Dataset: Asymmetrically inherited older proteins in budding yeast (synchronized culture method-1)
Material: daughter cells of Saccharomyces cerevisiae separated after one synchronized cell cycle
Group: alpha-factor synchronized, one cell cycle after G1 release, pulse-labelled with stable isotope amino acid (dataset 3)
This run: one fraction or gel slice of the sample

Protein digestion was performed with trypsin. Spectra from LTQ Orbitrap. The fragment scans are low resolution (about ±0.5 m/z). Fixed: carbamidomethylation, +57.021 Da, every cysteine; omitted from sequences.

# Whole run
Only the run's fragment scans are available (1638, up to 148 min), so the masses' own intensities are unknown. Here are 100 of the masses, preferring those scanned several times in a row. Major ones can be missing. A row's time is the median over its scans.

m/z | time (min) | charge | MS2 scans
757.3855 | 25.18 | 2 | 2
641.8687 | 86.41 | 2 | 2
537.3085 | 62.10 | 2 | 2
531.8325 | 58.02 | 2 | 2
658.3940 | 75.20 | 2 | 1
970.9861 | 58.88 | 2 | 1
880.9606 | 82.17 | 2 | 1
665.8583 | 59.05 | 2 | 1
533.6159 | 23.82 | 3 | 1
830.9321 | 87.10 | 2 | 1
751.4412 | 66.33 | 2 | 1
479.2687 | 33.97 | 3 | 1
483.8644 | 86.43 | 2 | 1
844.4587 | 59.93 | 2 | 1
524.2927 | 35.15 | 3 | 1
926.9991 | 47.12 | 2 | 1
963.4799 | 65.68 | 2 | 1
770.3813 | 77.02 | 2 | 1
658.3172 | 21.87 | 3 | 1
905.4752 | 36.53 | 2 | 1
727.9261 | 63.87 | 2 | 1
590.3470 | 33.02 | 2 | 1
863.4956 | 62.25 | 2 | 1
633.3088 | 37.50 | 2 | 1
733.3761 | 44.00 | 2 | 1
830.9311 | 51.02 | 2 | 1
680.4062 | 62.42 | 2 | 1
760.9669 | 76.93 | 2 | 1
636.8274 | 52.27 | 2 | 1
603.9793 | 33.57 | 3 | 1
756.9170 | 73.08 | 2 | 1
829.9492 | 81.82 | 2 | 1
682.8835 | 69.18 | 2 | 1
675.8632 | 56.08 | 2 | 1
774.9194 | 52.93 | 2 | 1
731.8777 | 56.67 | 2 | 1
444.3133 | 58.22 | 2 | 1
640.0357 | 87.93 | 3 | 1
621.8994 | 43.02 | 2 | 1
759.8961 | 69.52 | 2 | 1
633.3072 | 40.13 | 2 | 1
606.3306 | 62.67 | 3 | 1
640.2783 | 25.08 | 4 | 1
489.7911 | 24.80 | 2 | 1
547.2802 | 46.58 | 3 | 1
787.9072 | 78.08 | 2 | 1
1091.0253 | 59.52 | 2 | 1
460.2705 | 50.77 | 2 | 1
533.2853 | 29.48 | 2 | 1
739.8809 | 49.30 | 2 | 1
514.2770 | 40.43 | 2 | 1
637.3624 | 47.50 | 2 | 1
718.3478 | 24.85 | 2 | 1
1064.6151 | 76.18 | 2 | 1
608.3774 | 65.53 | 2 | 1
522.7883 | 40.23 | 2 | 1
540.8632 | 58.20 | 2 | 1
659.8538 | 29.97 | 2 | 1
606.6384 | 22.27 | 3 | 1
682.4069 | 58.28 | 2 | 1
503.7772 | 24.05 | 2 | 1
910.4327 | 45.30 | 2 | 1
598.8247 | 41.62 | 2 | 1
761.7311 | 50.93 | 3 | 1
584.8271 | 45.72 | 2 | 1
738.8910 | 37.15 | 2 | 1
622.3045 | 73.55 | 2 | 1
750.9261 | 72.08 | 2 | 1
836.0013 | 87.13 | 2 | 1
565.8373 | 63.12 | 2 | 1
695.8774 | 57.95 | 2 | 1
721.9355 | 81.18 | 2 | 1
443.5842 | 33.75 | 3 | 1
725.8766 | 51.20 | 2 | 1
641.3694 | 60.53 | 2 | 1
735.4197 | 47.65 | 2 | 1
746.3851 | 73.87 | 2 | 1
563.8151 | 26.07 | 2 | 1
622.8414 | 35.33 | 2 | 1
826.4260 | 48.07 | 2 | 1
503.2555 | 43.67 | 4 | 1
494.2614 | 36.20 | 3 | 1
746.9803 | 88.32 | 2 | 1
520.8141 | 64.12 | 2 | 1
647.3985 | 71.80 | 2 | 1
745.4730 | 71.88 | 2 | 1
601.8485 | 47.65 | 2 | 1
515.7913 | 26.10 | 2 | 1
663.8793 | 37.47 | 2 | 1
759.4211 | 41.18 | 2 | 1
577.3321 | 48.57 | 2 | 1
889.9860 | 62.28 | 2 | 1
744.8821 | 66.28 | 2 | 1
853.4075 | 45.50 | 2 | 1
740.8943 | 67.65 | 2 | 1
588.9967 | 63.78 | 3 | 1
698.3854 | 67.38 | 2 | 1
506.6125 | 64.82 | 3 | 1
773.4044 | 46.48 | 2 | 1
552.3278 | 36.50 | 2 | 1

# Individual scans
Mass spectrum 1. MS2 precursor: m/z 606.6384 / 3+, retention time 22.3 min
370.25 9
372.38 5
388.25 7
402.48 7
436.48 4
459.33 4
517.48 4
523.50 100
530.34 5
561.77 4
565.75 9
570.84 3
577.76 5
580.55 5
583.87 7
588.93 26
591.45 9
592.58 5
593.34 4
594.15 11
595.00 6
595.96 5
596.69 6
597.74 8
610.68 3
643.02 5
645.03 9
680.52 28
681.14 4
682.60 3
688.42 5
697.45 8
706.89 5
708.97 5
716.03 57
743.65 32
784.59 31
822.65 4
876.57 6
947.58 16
Candidates:
- SYHAASQMAKPEDVKR [99%]
Protein: T-complex protein 1 subunit alpha (TCP1, P12612)
Labelled peaks:
370.25 9 b3-H2O
372.38 5 y6^2
388.25 7 b3
402.48 7 y3
436.48 4 y7^2
459.33 4 b4
517.48 4 y4
523.50 100 y14^3
530.34 5 b5
561.77 4 ?
565.75 9 ?
570.84 3 ?
577.76 5 ?
580.55 5 ?
583.87 7 ?
588.93 26 ?
591.45 9 ?
592.58 5 ?
593.34 4 ?
594.15 11 ?
595.00 6 ?
595.96 5 ?
596.69 6 ?
597.74 8 ?
610.68 3 ?
643.02 5 ?
645.03 9 y11^2
680.52 28 y12^2
681.14 4 ?
682.60 3 ?
688.42 5 ?
697.45 8 ?
706.89 5 ?
708.97 5 b13^2
716.03 57 y13^2
743.65 32 y6
784.59 31 y14^2
822.65 4 b15^2
876.57 6 b8
947.58 16 b9

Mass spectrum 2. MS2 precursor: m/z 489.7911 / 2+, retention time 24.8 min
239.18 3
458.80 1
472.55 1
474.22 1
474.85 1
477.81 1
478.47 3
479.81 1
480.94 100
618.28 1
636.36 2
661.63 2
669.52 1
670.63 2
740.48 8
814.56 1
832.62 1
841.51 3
Candidates:
- HTAIVNPVK [99%]
Protein: Glutamate--tRNA ligase, cytoplasmic (GUS1, P46655)
Labelled peaks:
239.18 3 b2
458.80 1 ?
472.55 1 ?
474.22 1 ?
474.85 1 ?
477.81 1 ?
478.47 3 ?
479.81 1 ?
480.94 100 precursor-H2O^2
618.28 1 ?
636.36 2 b6
661.63 2 ?
669.52 1 ?
670.63 2 ?
740.48 8 y7
814.56 1 ?
832.62 1 ?
841.51 3 y8

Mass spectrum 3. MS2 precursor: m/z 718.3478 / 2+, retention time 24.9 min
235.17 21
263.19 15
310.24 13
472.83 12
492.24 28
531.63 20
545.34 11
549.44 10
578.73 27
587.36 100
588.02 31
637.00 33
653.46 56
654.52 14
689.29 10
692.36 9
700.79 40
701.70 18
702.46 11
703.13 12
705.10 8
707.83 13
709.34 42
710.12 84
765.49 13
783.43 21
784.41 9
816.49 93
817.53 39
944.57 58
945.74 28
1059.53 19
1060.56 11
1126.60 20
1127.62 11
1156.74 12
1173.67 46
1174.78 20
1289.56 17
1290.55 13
Candidates:
- YVNDKYSQQYK [99%]
Protein: Ypt/Rab-type GTPase YPT7 (YPT7, P32939)
Labelled peaks:
235.17 21 a2
263.19 15 b2
310.24 13 y2
472.83 12 y7^2
492.24 28 b4
531.63 20 ?
545.34 11 ?
549.44 10 ?
578.73 27 ?
587.36 100 y9^2
588.02 31 ?
637.00 33 y10^2
653.46 56 y5
654.52 14 y5 isotope
689.29 10 ?
692.36 9 ?
700.79 40 ?
701.70 18 ?
702.46 11 ?
703.13 12 ?
705.10 8 ?
707.83 13 ?
709.34 42 precursor-H2O^2
710.12 84 ?
765.49 13 b6-H2O
783.43 21 b6
784.41 9 b6 isotope
816.49 93 y6
817.53 39 y6 isotope
944.57 58 y7
945.74 28 y7 isotope
1059.53 19 y8
1060.56 11 y8 isotope
1126.60 20 b9
1127.62 11 b9 isotope
1156.74 12 ?
1173.67 46 y9
1174.78 20 y9 isotope
1289.56 17 b10
1290.55 13 b10 isotope

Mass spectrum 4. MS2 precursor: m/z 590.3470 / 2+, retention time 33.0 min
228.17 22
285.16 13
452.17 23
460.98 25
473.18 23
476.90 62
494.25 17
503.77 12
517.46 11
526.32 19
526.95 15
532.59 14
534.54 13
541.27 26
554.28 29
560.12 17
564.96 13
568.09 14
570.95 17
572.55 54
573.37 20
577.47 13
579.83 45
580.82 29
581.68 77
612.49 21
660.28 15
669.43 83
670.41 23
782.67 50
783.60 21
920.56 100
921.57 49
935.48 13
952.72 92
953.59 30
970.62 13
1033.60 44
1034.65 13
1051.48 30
Candidates:
- VQGLIGHASAVK [99%]
Protein: Protein transport protein SEC23 (SEC23, P15303)
Labelled peaks:
228.17 22 b2
285.16 13 b3
452.17 23 ?
460.98 25 ?
473.18 23 ?
476.90 62 y10^2
494.25 17 b5-NH3
503.77 12 ?
517.46 11 b11^2
526.32 19 ?
526.95 15 ?
532.59 14 ?
534.54 13 ?
541.27 26 ?
554.28 29 ?
560.12 17 ?
564.96 13 ?
568.09 14 ?
570.95 17 ?
572.55 54 ?
573.37 20 ?
577.47 13 ?
579.83 45 ?
580.82 29 ?
581.68 77 precursor-H2O^2
612.49 21 y6
660.28 15 ?
669.43 83 y7
670.41 23 y7 isotope
782.67 50 y8
783.60 21 y8 isotope
920.56 100 ?
921.57 49 ?
935.48 13 ?
952.72 92 y10
953.59 30 y10 isotope
970.62 13 ?
1033.60 44 b11
1034.65 13 b11 isotope
1051.48 30 ?

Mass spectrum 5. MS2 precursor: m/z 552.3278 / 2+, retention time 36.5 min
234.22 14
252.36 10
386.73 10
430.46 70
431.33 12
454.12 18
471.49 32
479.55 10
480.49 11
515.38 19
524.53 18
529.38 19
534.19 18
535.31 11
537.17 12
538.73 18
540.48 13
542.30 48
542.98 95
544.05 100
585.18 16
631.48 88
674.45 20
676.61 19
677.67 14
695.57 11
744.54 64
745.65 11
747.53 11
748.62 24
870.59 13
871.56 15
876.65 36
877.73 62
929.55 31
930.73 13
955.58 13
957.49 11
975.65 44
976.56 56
Candidates:
- KVEAFVPVSK [99%]
Protein: rRNA biogenesis protein RRP5 (RRP5, Q05022)
Labelled peaks:
234.22 14 y2
252.36 10 ?
386.73 10 ?
430.46 70 y4
431.33 12 y4 isotope
454.12 18 ?
471.49 32 ?
479.55 10 b9^2 or y9-H2O^2
480.49 11 ?
515.38 19 ?
524.53 18 ?
529.38 19 y5
534.19 18 ?
535.31 11 ?
537.17 12 ?
538.73 18 ?
540.48 13 ?
542.30 48 ?
542.98 95 ?
544.05 100 ?
585.18 16 ?
631.48 88 ?
674.45 20 b6
676.61 19 y6
677.67 14 ?
695.57 11 ?
744.54 64 ?
745.65 11 ?
747.53 11 y7
748.62 24 ?
870.59 13 b8
871.56 15 ?
876.65 36 y8
877.73 62 ?
929.55 31 ?
930.73 13 ?
955.58 13 ?
957.49 11 ?
975.65 44 y9
976.56 56 ?

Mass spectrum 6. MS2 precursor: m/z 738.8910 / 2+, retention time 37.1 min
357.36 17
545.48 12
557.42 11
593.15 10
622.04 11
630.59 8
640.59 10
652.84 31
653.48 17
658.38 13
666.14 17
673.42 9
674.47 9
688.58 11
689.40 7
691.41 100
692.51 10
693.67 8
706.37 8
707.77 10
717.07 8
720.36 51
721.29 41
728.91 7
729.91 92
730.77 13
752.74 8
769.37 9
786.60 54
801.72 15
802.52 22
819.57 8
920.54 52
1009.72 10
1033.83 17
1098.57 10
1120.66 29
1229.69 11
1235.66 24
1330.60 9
Candidates:
- KLDSLTQPSQMTK [99%]
Protein: DNA-directed RNA polymerase I subunit RPA49 (RPA49, Q01080)
Labelled peaks:
357.36 17 b3
545.48 12 ?
557.42 11 b5
593.15 10 ?
622.04 11 ?
630.59 8 ?
640.59 10 ?
652.84 31 ?
653.48 17 ?
658.38 13 b6
666.14 17 b12^2 or y12-H2O^2
673.42 9 y6-H2O
674.47 9 ?
688.58 11 ?
689.40 7 ?
691.41 100 y6
692.51 10 y6 isotope
693.67 8 ?
706.37 8 ?
707.77 10 ?
717.07 8 ?
720.36 51 ?
721.29 41 ?
728.91 7 ?
729.91 92 precursor-H2O^2
730.77 13 ?
752.74 8 ?
769.37 9 ?
786.60 54 b7
801.72 15 ?
802.52 22 y7-NH3
819.57 8 y7
920.54 52 y8
1009.72 10 ?
1033.83 17 ?
1098.57 10 b10
1120.66 29 y10
1229.69 11 b11
1235.66 24 y11
1330.60 9 ?

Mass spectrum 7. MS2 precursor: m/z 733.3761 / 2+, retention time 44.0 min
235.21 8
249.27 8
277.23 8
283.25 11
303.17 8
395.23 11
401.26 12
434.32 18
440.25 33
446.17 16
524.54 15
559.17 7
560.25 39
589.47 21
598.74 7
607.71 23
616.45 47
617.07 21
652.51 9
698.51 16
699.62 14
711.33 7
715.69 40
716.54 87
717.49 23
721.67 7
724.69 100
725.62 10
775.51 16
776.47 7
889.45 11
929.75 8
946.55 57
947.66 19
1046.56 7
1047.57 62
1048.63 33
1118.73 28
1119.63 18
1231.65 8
Candidates:
- YALATGNWGEQKK [99%]
Protein: DNA-directed RNA polymerase II subunit RPB2 (RPB2, P08518)
Labelled peaks:
235.21 8 b2
249.27 8 ?
277.23 8 ?
283.25 11 ?
303.17 8 ?
395.23 11 ?
401.26 12 b4-H2O
434.32 18 ?
440.25 33 ?
446.17 16 ?
524.54 15 y9^2
559.17 7 ?
560.25 39 y10^2
589.47 21 y5
598.74 7 ?
607.71 23 ?
616.45 47 y11^2
617.07 21 ?
652.51 9 ?
698.51 16 ?
699.62 14 ?
711.33 7 ?
715.69 40 ?
716.54 87 ?
717.49 23 ?
721.67 7 ?
724.69 100 precursor-H2O^2
725.62 10 ?
775.51 16 y6
776.47 7 y6 isotope
889.45 11 y7
929.75 8 ?
946.55 57 y8
947.66 19 y8 isotope
1046.56 7 b10-NH3
1047.57 62 y9
1048.63 33 y9 isotope
1118.73 28 y10
1119.63 18 y10 isotope
1231.65 8 y11

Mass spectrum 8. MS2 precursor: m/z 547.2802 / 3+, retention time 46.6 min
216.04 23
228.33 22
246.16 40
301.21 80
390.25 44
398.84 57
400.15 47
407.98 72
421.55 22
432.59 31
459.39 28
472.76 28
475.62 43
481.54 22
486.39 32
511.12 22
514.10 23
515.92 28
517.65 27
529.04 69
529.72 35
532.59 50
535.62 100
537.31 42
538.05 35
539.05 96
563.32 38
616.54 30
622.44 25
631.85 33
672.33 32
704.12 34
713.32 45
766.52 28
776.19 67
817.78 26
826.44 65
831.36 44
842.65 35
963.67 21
Candidates:
- TNYHYFPTAELKR [90%]
Protein: Pro-apoptotic serine protease NMA111 (NMA111, P53920)
Labelled peaks:
216.04 23 b2
228.33 22 ?
246.16 40 ?
301.21 80 ?
390.25 44 ?
398.84 57 ?
400.15 47 ?
407.98 72 y7^2
421.55 22 y10^3
432.59 31 ?
459.39 28 ?
472.76 28 y8-NH3^2 or y8-H2O^2
475.62 43 ?
481.54 22 y8^2
486.39 32 ?
511.12 22 ?
514.10 23 ?
515.92 28 ?
517.65 27 ?
529.04 69 ?
529.72 35 ?
532.59 50 ?
535.62 100 ?
537.31 42 ?
538.05 35 ?
539.05 96 ?
563.32 38 ?
616.54 30 y5
622.44 25 y10-H2O^2
631.85 33 ?
672.33 32 ?
704.12 34 ?
713.32 45 y11^2
766.52 28 ?
776.19 67 ?
817.78 26 ?
826.44 65 b6
831.36 44 ?
842.65 35 ?
963.67 21 ?

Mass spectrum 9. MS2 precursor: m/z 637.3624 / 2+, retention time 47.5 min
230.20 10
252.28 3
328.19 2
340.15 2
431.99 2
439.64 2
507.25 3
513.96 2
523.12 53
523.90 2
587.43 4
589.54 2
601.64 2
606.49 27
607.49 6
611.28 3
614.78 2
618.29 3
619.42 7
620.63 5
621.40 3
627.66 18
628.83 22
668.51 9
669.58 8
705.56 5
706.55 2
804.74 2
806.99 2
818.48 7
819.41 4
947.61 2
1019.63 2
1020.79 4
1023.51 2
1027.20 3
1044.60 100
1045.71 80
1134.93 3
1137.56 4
Candidates:
- TKPELVPNFTK [99%]
Protein: FACT complex subunit SPT16 (SPT16, P32558)
Labelled peaks:
230.20 10 b2
252.28 3 ?
328.19 2 ?
340.15 2 ?
431.99 2 ?
439.64 2 ?
507.25 3 ?
513.96 2 ?
523.12 53 y9^2
523.90 2 ?
587.43 4 ?
589.54 2 ?
601.64 2 ?
606.49 27 y5
607.49 6 y5 isotope
611.28 3 ?
614.78 2 ?
618.29 3 ?
619.42 7 ?
620.63 5 ?
621.40 3 ?
627.66 18 ?
628.83 22 ?
668.51 9 b6
669.58 8 ?
705.56 5 y6
706.55 2 y6 isotope
804.74 2 ?
806.99 2 ?
818.48 7 y7
819.41 4 y7 isotope
947.61 2 y8
1019.63 2 ?
1020.79 4 ?
1023.51 2 ?
1027.20 3 ?
1044.60 100 y9
1045.71 80 y9 isotope
1134.93 3 ?
1137.56 4 ?

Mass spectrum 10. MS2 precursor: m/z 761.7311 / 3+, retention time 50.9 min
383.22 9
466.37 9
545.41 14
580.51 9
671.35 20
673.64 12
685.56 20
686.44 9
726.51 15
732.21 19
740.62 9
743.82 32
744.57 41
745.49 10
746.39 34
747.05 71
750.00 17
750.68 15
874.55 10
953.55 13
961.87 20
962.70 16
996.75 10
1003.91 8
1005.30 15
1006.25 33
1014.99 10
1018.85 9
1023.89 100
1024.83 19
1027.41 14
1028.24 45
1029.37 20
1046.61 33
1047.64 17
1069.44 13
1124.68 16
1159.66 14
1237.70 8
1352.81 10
Candidates:
- RQFIQSNSYIDDNNKVTLK [90%]
Protein: Probable dipeptidyl peptidase 3 (YOL057W, Q08225)
Labelled peaks:
383.22 9 ?
466.37 9 y8^2
545.41 14 b4
580.51 9 y10^2 or y15^3
671.35 20 ?
673.64 12 b5
685.56 20 y6-NH3
686.44 9 y6-NH3 isotope
726.51 15 ?
732.21 19 ?
740.62 9 ?
743.82 32 ?
744.57 41 ?
745.49 10 ?
746.39 34 ?
747.05 71 ?
750.00 17 ?
750.68 15 ?
874.55 10 b7
953.55 13 ?
961.87 20 ?
962.70 16 ?
996.75 10 ?
1003.91 8 ?
1005.30 15 ?
1006.25 33 ?
1014.99 10 ?
1018.85 9 ?
1023.89 100 ?
1024.83 19 ?
1027.41 14 ?
1028.24 45 ?
1029.37 20 ?
1046.61 33 y9
1047.64 17 y9 isotope
1069.44 13 b18^2
1124.68 16 b9
1159.66 14 y10
1237.70 8 b10
1352.81 10 b11

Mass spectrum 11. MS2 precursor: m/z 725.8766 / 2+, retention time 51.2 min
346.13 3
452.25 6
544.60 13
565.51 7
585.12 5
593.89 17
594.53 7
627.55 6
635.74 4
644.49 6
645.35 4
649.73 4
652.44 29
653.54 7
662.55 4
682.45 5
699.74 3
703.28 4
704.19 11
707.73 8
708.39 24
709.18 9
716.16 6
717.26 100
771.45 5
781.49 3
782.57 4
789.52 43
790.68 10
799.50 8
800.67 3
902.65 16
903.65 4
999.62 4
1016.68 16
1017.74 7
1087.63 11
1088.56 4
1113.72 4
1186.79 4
Candidates:
- YTVANLHSLNYR [99%]
Protein: Replication factor A protein 1 (RFA1, P22336)
Labelled peaks:
346.13 3 b3-H2O
452.25 6 y3
544.60 13 y9^2
565.51 7 y4
585.12 5 ?
593.89 17 y10^2
594.53 7 ?
627.55 6 ?
635.74 4 ?
644.49 6 ?
645.35 4 ?
649.73 4 ?
652.44 29 y5
653.54 7 y5 isotope
662.55 4 b6
682.45 5 ?
699.74 3 ?
703.28 4 ?
704.19 11 ?
707.73 8 ?
708.39 24 ?
709.18 9 ?
716.16 6 ?
717.26 100 precursor-H2O^2
771.45 5 y6-H2O
781.49 3 b7-H2O
782.57 4 b7-NH3
789.52 43 y6
790.68 10 y6 isotope
799.50 8 b7
800.67 3 b7 isotope
902.65 16 y7
903.65 4 y7 isotope
999.62 4 ?
1016.68 16 y8
1017.74 7 y8 isotope
1087.63 11 y9
1088.56 4 y9 isotope
1113.72 4 b10
1186.79 4 y10

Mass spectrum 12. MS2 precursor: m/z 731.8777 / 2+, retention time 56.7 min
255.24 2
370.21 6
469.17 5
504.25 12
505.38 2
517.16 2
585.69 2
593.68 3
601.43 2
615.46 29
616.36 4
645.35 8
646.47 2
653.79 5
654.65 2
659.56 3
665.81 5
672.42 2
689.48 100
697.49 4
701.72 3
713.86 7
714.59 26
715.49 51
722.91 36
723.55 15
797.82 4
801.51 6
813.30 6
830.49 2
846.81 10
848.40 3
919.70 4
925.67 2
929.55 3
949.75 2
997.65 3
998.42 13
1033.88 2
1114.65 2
Candidates:
- QGYGQQSVPMVIR [90%]
Protein: Protein GMH1 (GMH1, P36125)
Labelled peaks:
255.24 2 ?
370.21 6 y3-NH3
469.17 5 ?
504.25 12 ?
505.38 2 ?
517.16 2 b5-NH3
585.69 2 ?
593.68 3 ?
601.43 2 ?
615.46 29 y5
616.36 4 y5 isotope
645.35 8 b6-NH3
646.47 2 b6-NH3 isotope
653.79 5 ?
654.65 2 ?
659.56 3 ?
665.81 5 ?
672.42 2 ?
689.48 100 ?
697.49 4 y6-NH3
701.72 3 ?
713.86 7 ?
714.59 26 y6
715.49 51 ?
722.91 36 precursor-H2O^2
723.55 15 ?
797.82 4 ?
801.51 6 y7
813.30 6 ?
830.49 2 b8-H2O
846.81 10 ?
848.40 3 b8
919.70 4 ?
925.67 2 ?
929.55 3 y8
949.75 2 ?
997.65 3 ?
998.42 13 ?
1033.88 2 ?
1114.65 2 y10

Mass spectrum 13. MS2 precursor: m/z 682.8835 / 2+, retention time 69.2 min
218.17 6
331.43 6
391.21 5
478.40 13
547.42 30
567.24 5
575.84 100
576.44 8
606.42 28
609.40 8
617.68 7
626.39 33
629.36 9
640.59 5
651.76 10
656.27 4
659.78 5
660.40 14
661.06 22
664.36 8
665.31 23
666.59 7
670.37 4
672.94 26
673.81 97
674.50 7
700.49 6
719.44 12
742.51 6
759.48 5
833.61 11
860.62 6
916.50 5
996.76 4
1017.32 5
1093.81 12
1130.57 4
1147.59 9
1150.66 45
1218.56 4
Candidates:
- ITGPYNIQFIAK [99%]
Protein: Multifunctional protein URA2 (URA2, P07259)
Labelled peaks:
218.17 6 y2
331.43 6 y3
391.21 5 ?
478.40 13 y4
547.42 30 y9^2
567.24 5 ?
575.84 100 y10^2
576.44 8 ?
606.42 28 y5
609.40 8 ?
617.68 7 ?
626.39 33 y11^2
629.36 9 b6-NH3
640.59 5 ?
651.76 10 ?
656.27 4 ?
659.78 5 ?
660.40 14 ?
661.06 22 ?
664.36 8 ?
665.31 23 ?
666.59 7 ?
670.37 4 ?
672.94 26 ?
673.81 97 precursor-H2O^2
674.50 7 ?
700.49 6 ?
719.44 12 y6
742.51 6 b7-NH3
759.48 5 b7
833.61 11 y7
860.62 6 ?
916.50 5 ?
996.76 4 y8
1017.32 5 ?
1093.81 12 y9
1130.57 4 b10-NH3
1147.59 9 b10
1150.66 45 y10
1218.56 4 b11

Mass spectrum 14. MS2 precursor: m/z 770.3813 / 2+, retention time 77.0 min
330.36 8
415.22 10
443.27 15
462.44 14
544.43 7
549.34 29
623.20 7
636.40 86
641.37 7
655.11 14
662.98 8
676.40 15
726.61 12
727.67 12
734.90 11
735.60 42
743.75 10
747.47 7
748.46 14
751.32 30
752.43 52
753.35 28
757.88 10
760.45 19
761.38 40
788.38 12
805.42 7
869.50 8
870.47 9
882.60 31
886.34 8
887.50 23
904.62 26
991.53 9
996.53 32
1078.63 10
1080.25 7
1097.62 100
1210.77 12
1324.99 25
Candidates:
- SQNITNFVSSWTR [99%]
Protein: Protein TMA108 (TMA108, P40462)
Labelled peaks:
330.36 8 b3
415.22 10 a4
443.27 15 b4
462.44 14 y3
544.43 7 b5
549.34 29 y4
623.20 7 ?
636.40 86 y5
641.37 7 b6-NH3
655.11 14 ?
662.98 8 y11^2
676.40 15 ?
726.61 12 ?
727.67 12 ?
734.90 11 ?
735.60 42 y6
743.75 10 ?
747.47 7 ?
748.46 14 ?
751.32 30 ?
752.43 52 ?
753.35 28 ?
757.88 10 ?
760.45 19 ?
761.38 40 precursor-H2O^2
788.38 12 b7-NH3
805.42 7 b7
869.50 8 ?
870.47 9 ?
882.60 31 y7
886.34 8 b8-H2O
887.50 23 b8-NH3
904.62 26 b8
991.53 9 b9
996.53 32 y8
1078.63 10 b10
1080.25 7 ?
1097.62 100 y9
1210.77 12 y10
1324.99 25 y11

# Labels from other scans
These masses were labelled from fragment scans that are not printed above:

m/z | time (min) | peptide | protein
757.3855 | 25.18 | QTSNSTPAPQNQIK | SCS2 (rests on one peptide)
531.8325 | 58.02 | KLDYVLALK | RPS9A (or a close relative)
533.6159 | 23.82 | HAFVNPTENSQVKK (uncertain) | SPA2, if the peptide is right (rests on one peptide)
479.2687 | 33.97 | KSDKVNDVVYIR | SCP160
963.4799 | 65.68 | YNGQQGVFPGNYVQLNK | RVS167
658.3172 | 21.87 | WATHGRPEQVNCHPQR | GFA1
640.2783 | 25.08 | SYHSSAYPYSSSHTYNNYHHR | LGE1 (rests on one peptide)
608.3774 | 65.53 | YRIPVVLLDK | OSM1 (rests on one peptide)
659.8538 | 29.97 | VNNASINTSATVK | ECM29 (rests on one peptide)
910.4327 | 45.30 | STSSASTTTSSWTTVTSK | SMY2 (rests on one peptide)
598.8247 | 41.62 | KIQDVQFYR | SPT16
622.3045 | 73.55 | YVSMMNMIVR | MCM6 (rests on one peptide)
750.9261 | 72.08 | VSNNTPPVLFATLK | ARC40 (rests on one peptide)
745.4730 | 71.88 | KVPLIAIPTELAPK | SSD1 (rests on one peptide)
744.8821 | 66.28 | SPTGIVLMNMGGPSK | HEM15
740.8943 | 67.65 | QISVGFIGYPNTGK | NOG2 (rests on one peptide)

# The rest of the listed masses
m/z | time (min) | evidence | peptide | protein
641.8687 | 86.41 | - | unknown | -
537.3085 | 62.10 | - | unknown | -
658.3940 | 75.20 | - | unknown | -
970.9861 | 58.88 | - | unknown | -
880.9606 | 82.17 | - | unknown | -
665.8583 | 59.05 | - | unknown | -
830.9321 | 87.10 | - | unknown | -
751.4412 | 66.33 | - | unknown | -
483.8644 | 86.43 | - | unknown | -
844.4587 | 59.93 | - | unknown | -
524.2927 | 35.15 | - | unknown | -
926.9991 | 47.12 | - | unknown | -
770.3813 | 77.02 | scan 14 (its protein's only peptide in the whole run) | SQNITNFVSSWTR | TMA108 (rests on one peptide)
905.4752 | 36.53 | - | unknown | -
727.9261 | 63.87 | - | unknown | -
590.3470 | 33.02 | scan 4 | VQGLIGHASAVK | SEC23
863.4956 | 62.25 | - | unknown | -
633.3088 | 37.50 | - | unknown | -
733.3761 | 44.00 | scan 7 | YALATGNWGEQKK | RPB2
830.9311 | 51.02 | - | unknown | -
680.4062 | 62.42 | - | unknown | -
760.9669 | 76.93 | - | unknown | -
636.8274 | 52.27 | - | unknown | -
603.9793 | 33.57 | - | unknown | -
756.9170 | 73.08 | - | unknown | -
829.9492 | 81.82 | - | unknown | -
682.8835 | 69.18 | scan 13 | ITGPYNIQFIAK | URA2
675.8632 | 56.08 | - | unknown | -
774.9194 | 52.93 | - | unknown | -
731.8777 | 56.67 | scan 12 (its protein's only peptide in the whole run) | QGYGQQSVPMVIR | GMH1 (rests on one peptide)
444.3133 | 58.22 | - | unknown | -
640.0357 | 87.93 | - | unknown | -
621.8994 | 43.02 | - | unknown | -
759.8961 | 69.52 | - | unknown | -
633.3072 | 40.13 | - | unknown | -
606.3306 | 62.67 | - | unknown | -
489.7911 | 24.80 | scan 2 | HTAIVNPVK | GUS1
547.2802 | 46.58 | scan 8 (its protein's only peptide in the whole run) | TNYHYFPTAELKR | NMA111 (rests on one peptide)
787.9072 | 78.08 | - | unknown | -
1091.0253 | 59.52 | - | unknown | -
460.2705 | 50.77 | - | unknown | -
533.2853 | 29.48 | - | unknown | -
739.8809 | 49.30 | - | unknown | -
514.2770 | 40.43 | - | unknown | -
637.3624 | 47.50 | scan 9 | TKPELVPNFTK | SPT16
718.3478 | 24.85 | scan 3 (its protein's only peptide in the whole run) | YVNDKYSQQYK | YPT7 (rests on one peptide)
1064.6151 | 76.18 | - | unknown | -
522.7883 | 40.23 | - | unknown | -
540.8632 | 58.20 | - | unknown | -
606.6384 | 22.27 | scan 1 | SYHAASQMAKPEDVKR | TCP1
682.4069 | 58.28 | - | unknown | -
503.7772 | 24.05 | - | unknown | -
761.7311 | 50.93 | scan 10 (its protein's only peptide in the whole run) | RQFIQSNSYIDDNNKVTLK | YOL057W (rests on one peptide)
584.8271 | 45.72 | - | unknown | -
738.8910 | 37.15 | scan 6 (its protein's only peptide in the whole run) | KLDSLTQPSQMTK | RPA49 (rests on one peptide)
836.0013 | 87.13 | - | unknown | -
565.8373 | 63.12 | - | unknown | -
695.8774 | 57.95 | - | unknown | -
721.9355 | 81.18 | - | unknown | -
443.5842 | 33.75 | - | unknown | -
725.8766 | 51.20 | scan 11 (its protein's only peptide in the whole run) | YTVANLHSLNYR | RFA1 (rests on one peptide)
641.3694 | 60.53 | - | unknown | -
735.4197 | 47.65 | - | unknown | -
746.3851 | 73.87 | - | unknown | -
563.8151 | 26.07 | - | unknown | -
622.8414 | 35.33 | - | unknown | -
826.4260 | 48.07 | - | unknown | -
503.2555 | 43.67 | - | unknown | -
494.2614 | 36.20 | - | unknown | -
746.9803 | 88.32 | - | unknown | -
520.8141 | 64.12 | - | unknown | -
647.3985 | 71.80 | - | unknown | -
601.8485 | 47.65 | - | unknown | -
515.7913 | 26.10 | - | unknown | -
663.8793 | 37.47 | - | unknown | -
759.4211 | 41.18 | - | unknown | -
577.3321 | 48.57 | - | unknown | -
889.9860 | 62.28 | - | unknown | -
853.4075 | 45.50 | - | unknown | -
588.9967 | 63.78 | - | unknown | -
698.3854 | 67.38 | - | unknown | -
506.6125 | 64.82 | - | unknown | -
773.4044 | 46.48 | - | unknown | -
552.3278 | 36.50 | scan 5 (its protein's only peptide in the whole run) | KVEAFVPVSK | RRP5 (rests on one peptide)

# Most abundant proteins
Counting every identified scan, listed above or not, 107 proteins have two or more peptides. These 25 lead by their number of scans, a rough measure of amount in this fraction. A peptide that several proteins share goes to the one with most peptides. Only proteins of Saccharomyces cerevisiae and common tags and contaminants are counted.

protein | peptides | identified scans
Glyceraldehyde-3-phosphate dehydrogenase 3 (TDH3, P00359) (or a close relative) | 2 | 74
Pyruvate decarboxylase isozyme 1 (PDC1, P06169) | 3 | 65
Pyruvate kinase 1 (CDC19, P00549) | 3 | 64
Phosphoglycerate mutase 1 (GPM1, P00950) | 2 | 39
Fructose-bisphosphate aldolase (FBA1, P14540) | 4 | 36
Small ribosomal subunit protein uS2B (RPS0B, P46654) (or a close relative) | 3 | 23
Elongation factor 1-alpha (TEF1, P02994) | 2 | 17
Large ribosomal subunit protein uL4A (RPL4A, P10664) | 3 | 10
Asparagine--tRNA ligase, cytoplasmic (DED81, P38707) | 3 | 9
Elongation factor 3A (YEF3, P16521) | 4 | 7
Large ribosomal subunit protein eL8A (RPL8A, P17076) | 3 | 7
Triosephosphate isomerase (TPI1, P00942) | 2 | 7
Fatty acid synthase subunit beta (FAS1, P07149) | 6 | 6
Adenosylhomocysteinase (SAH1, P39954) | 3 | 6
Large ribosomal subunit protein uL29A (RPL35A, P0CX84) | 2 | 6
Nucleoporin NSP1 (NSP1, P14907) | 5 | 5
Multifunctional protein URA2 (URA2, P07259) | 5 | 5
Import motor subunit, mitochondrial (SSC1, P0CS90) | 4 | 5
Small ribosomal subunit protein uS4A (RPS9A, O13516) (or a close relative) | 3 | 5
Threonine synthase (THR4, P16120) | 2 | 5
Small ribosomal subunit protein eS4B (RPS4B, P0CX36) | 2 | 5
DNA-directed RNA polymerase II subunit RPB2 (RPB2, P08518) | 4 | 4
5-methyltetrahydropteroyltriglutamate--homocysteine methyltransferase (MET6, P05694) | 4 | 4
Polyadenylate-binding protein, cytoplasmic and nuclear (PAB1, P04147) | 4 | 4
ADP,ATP carrier protein 2 (PET9, P18239) | 4 | 4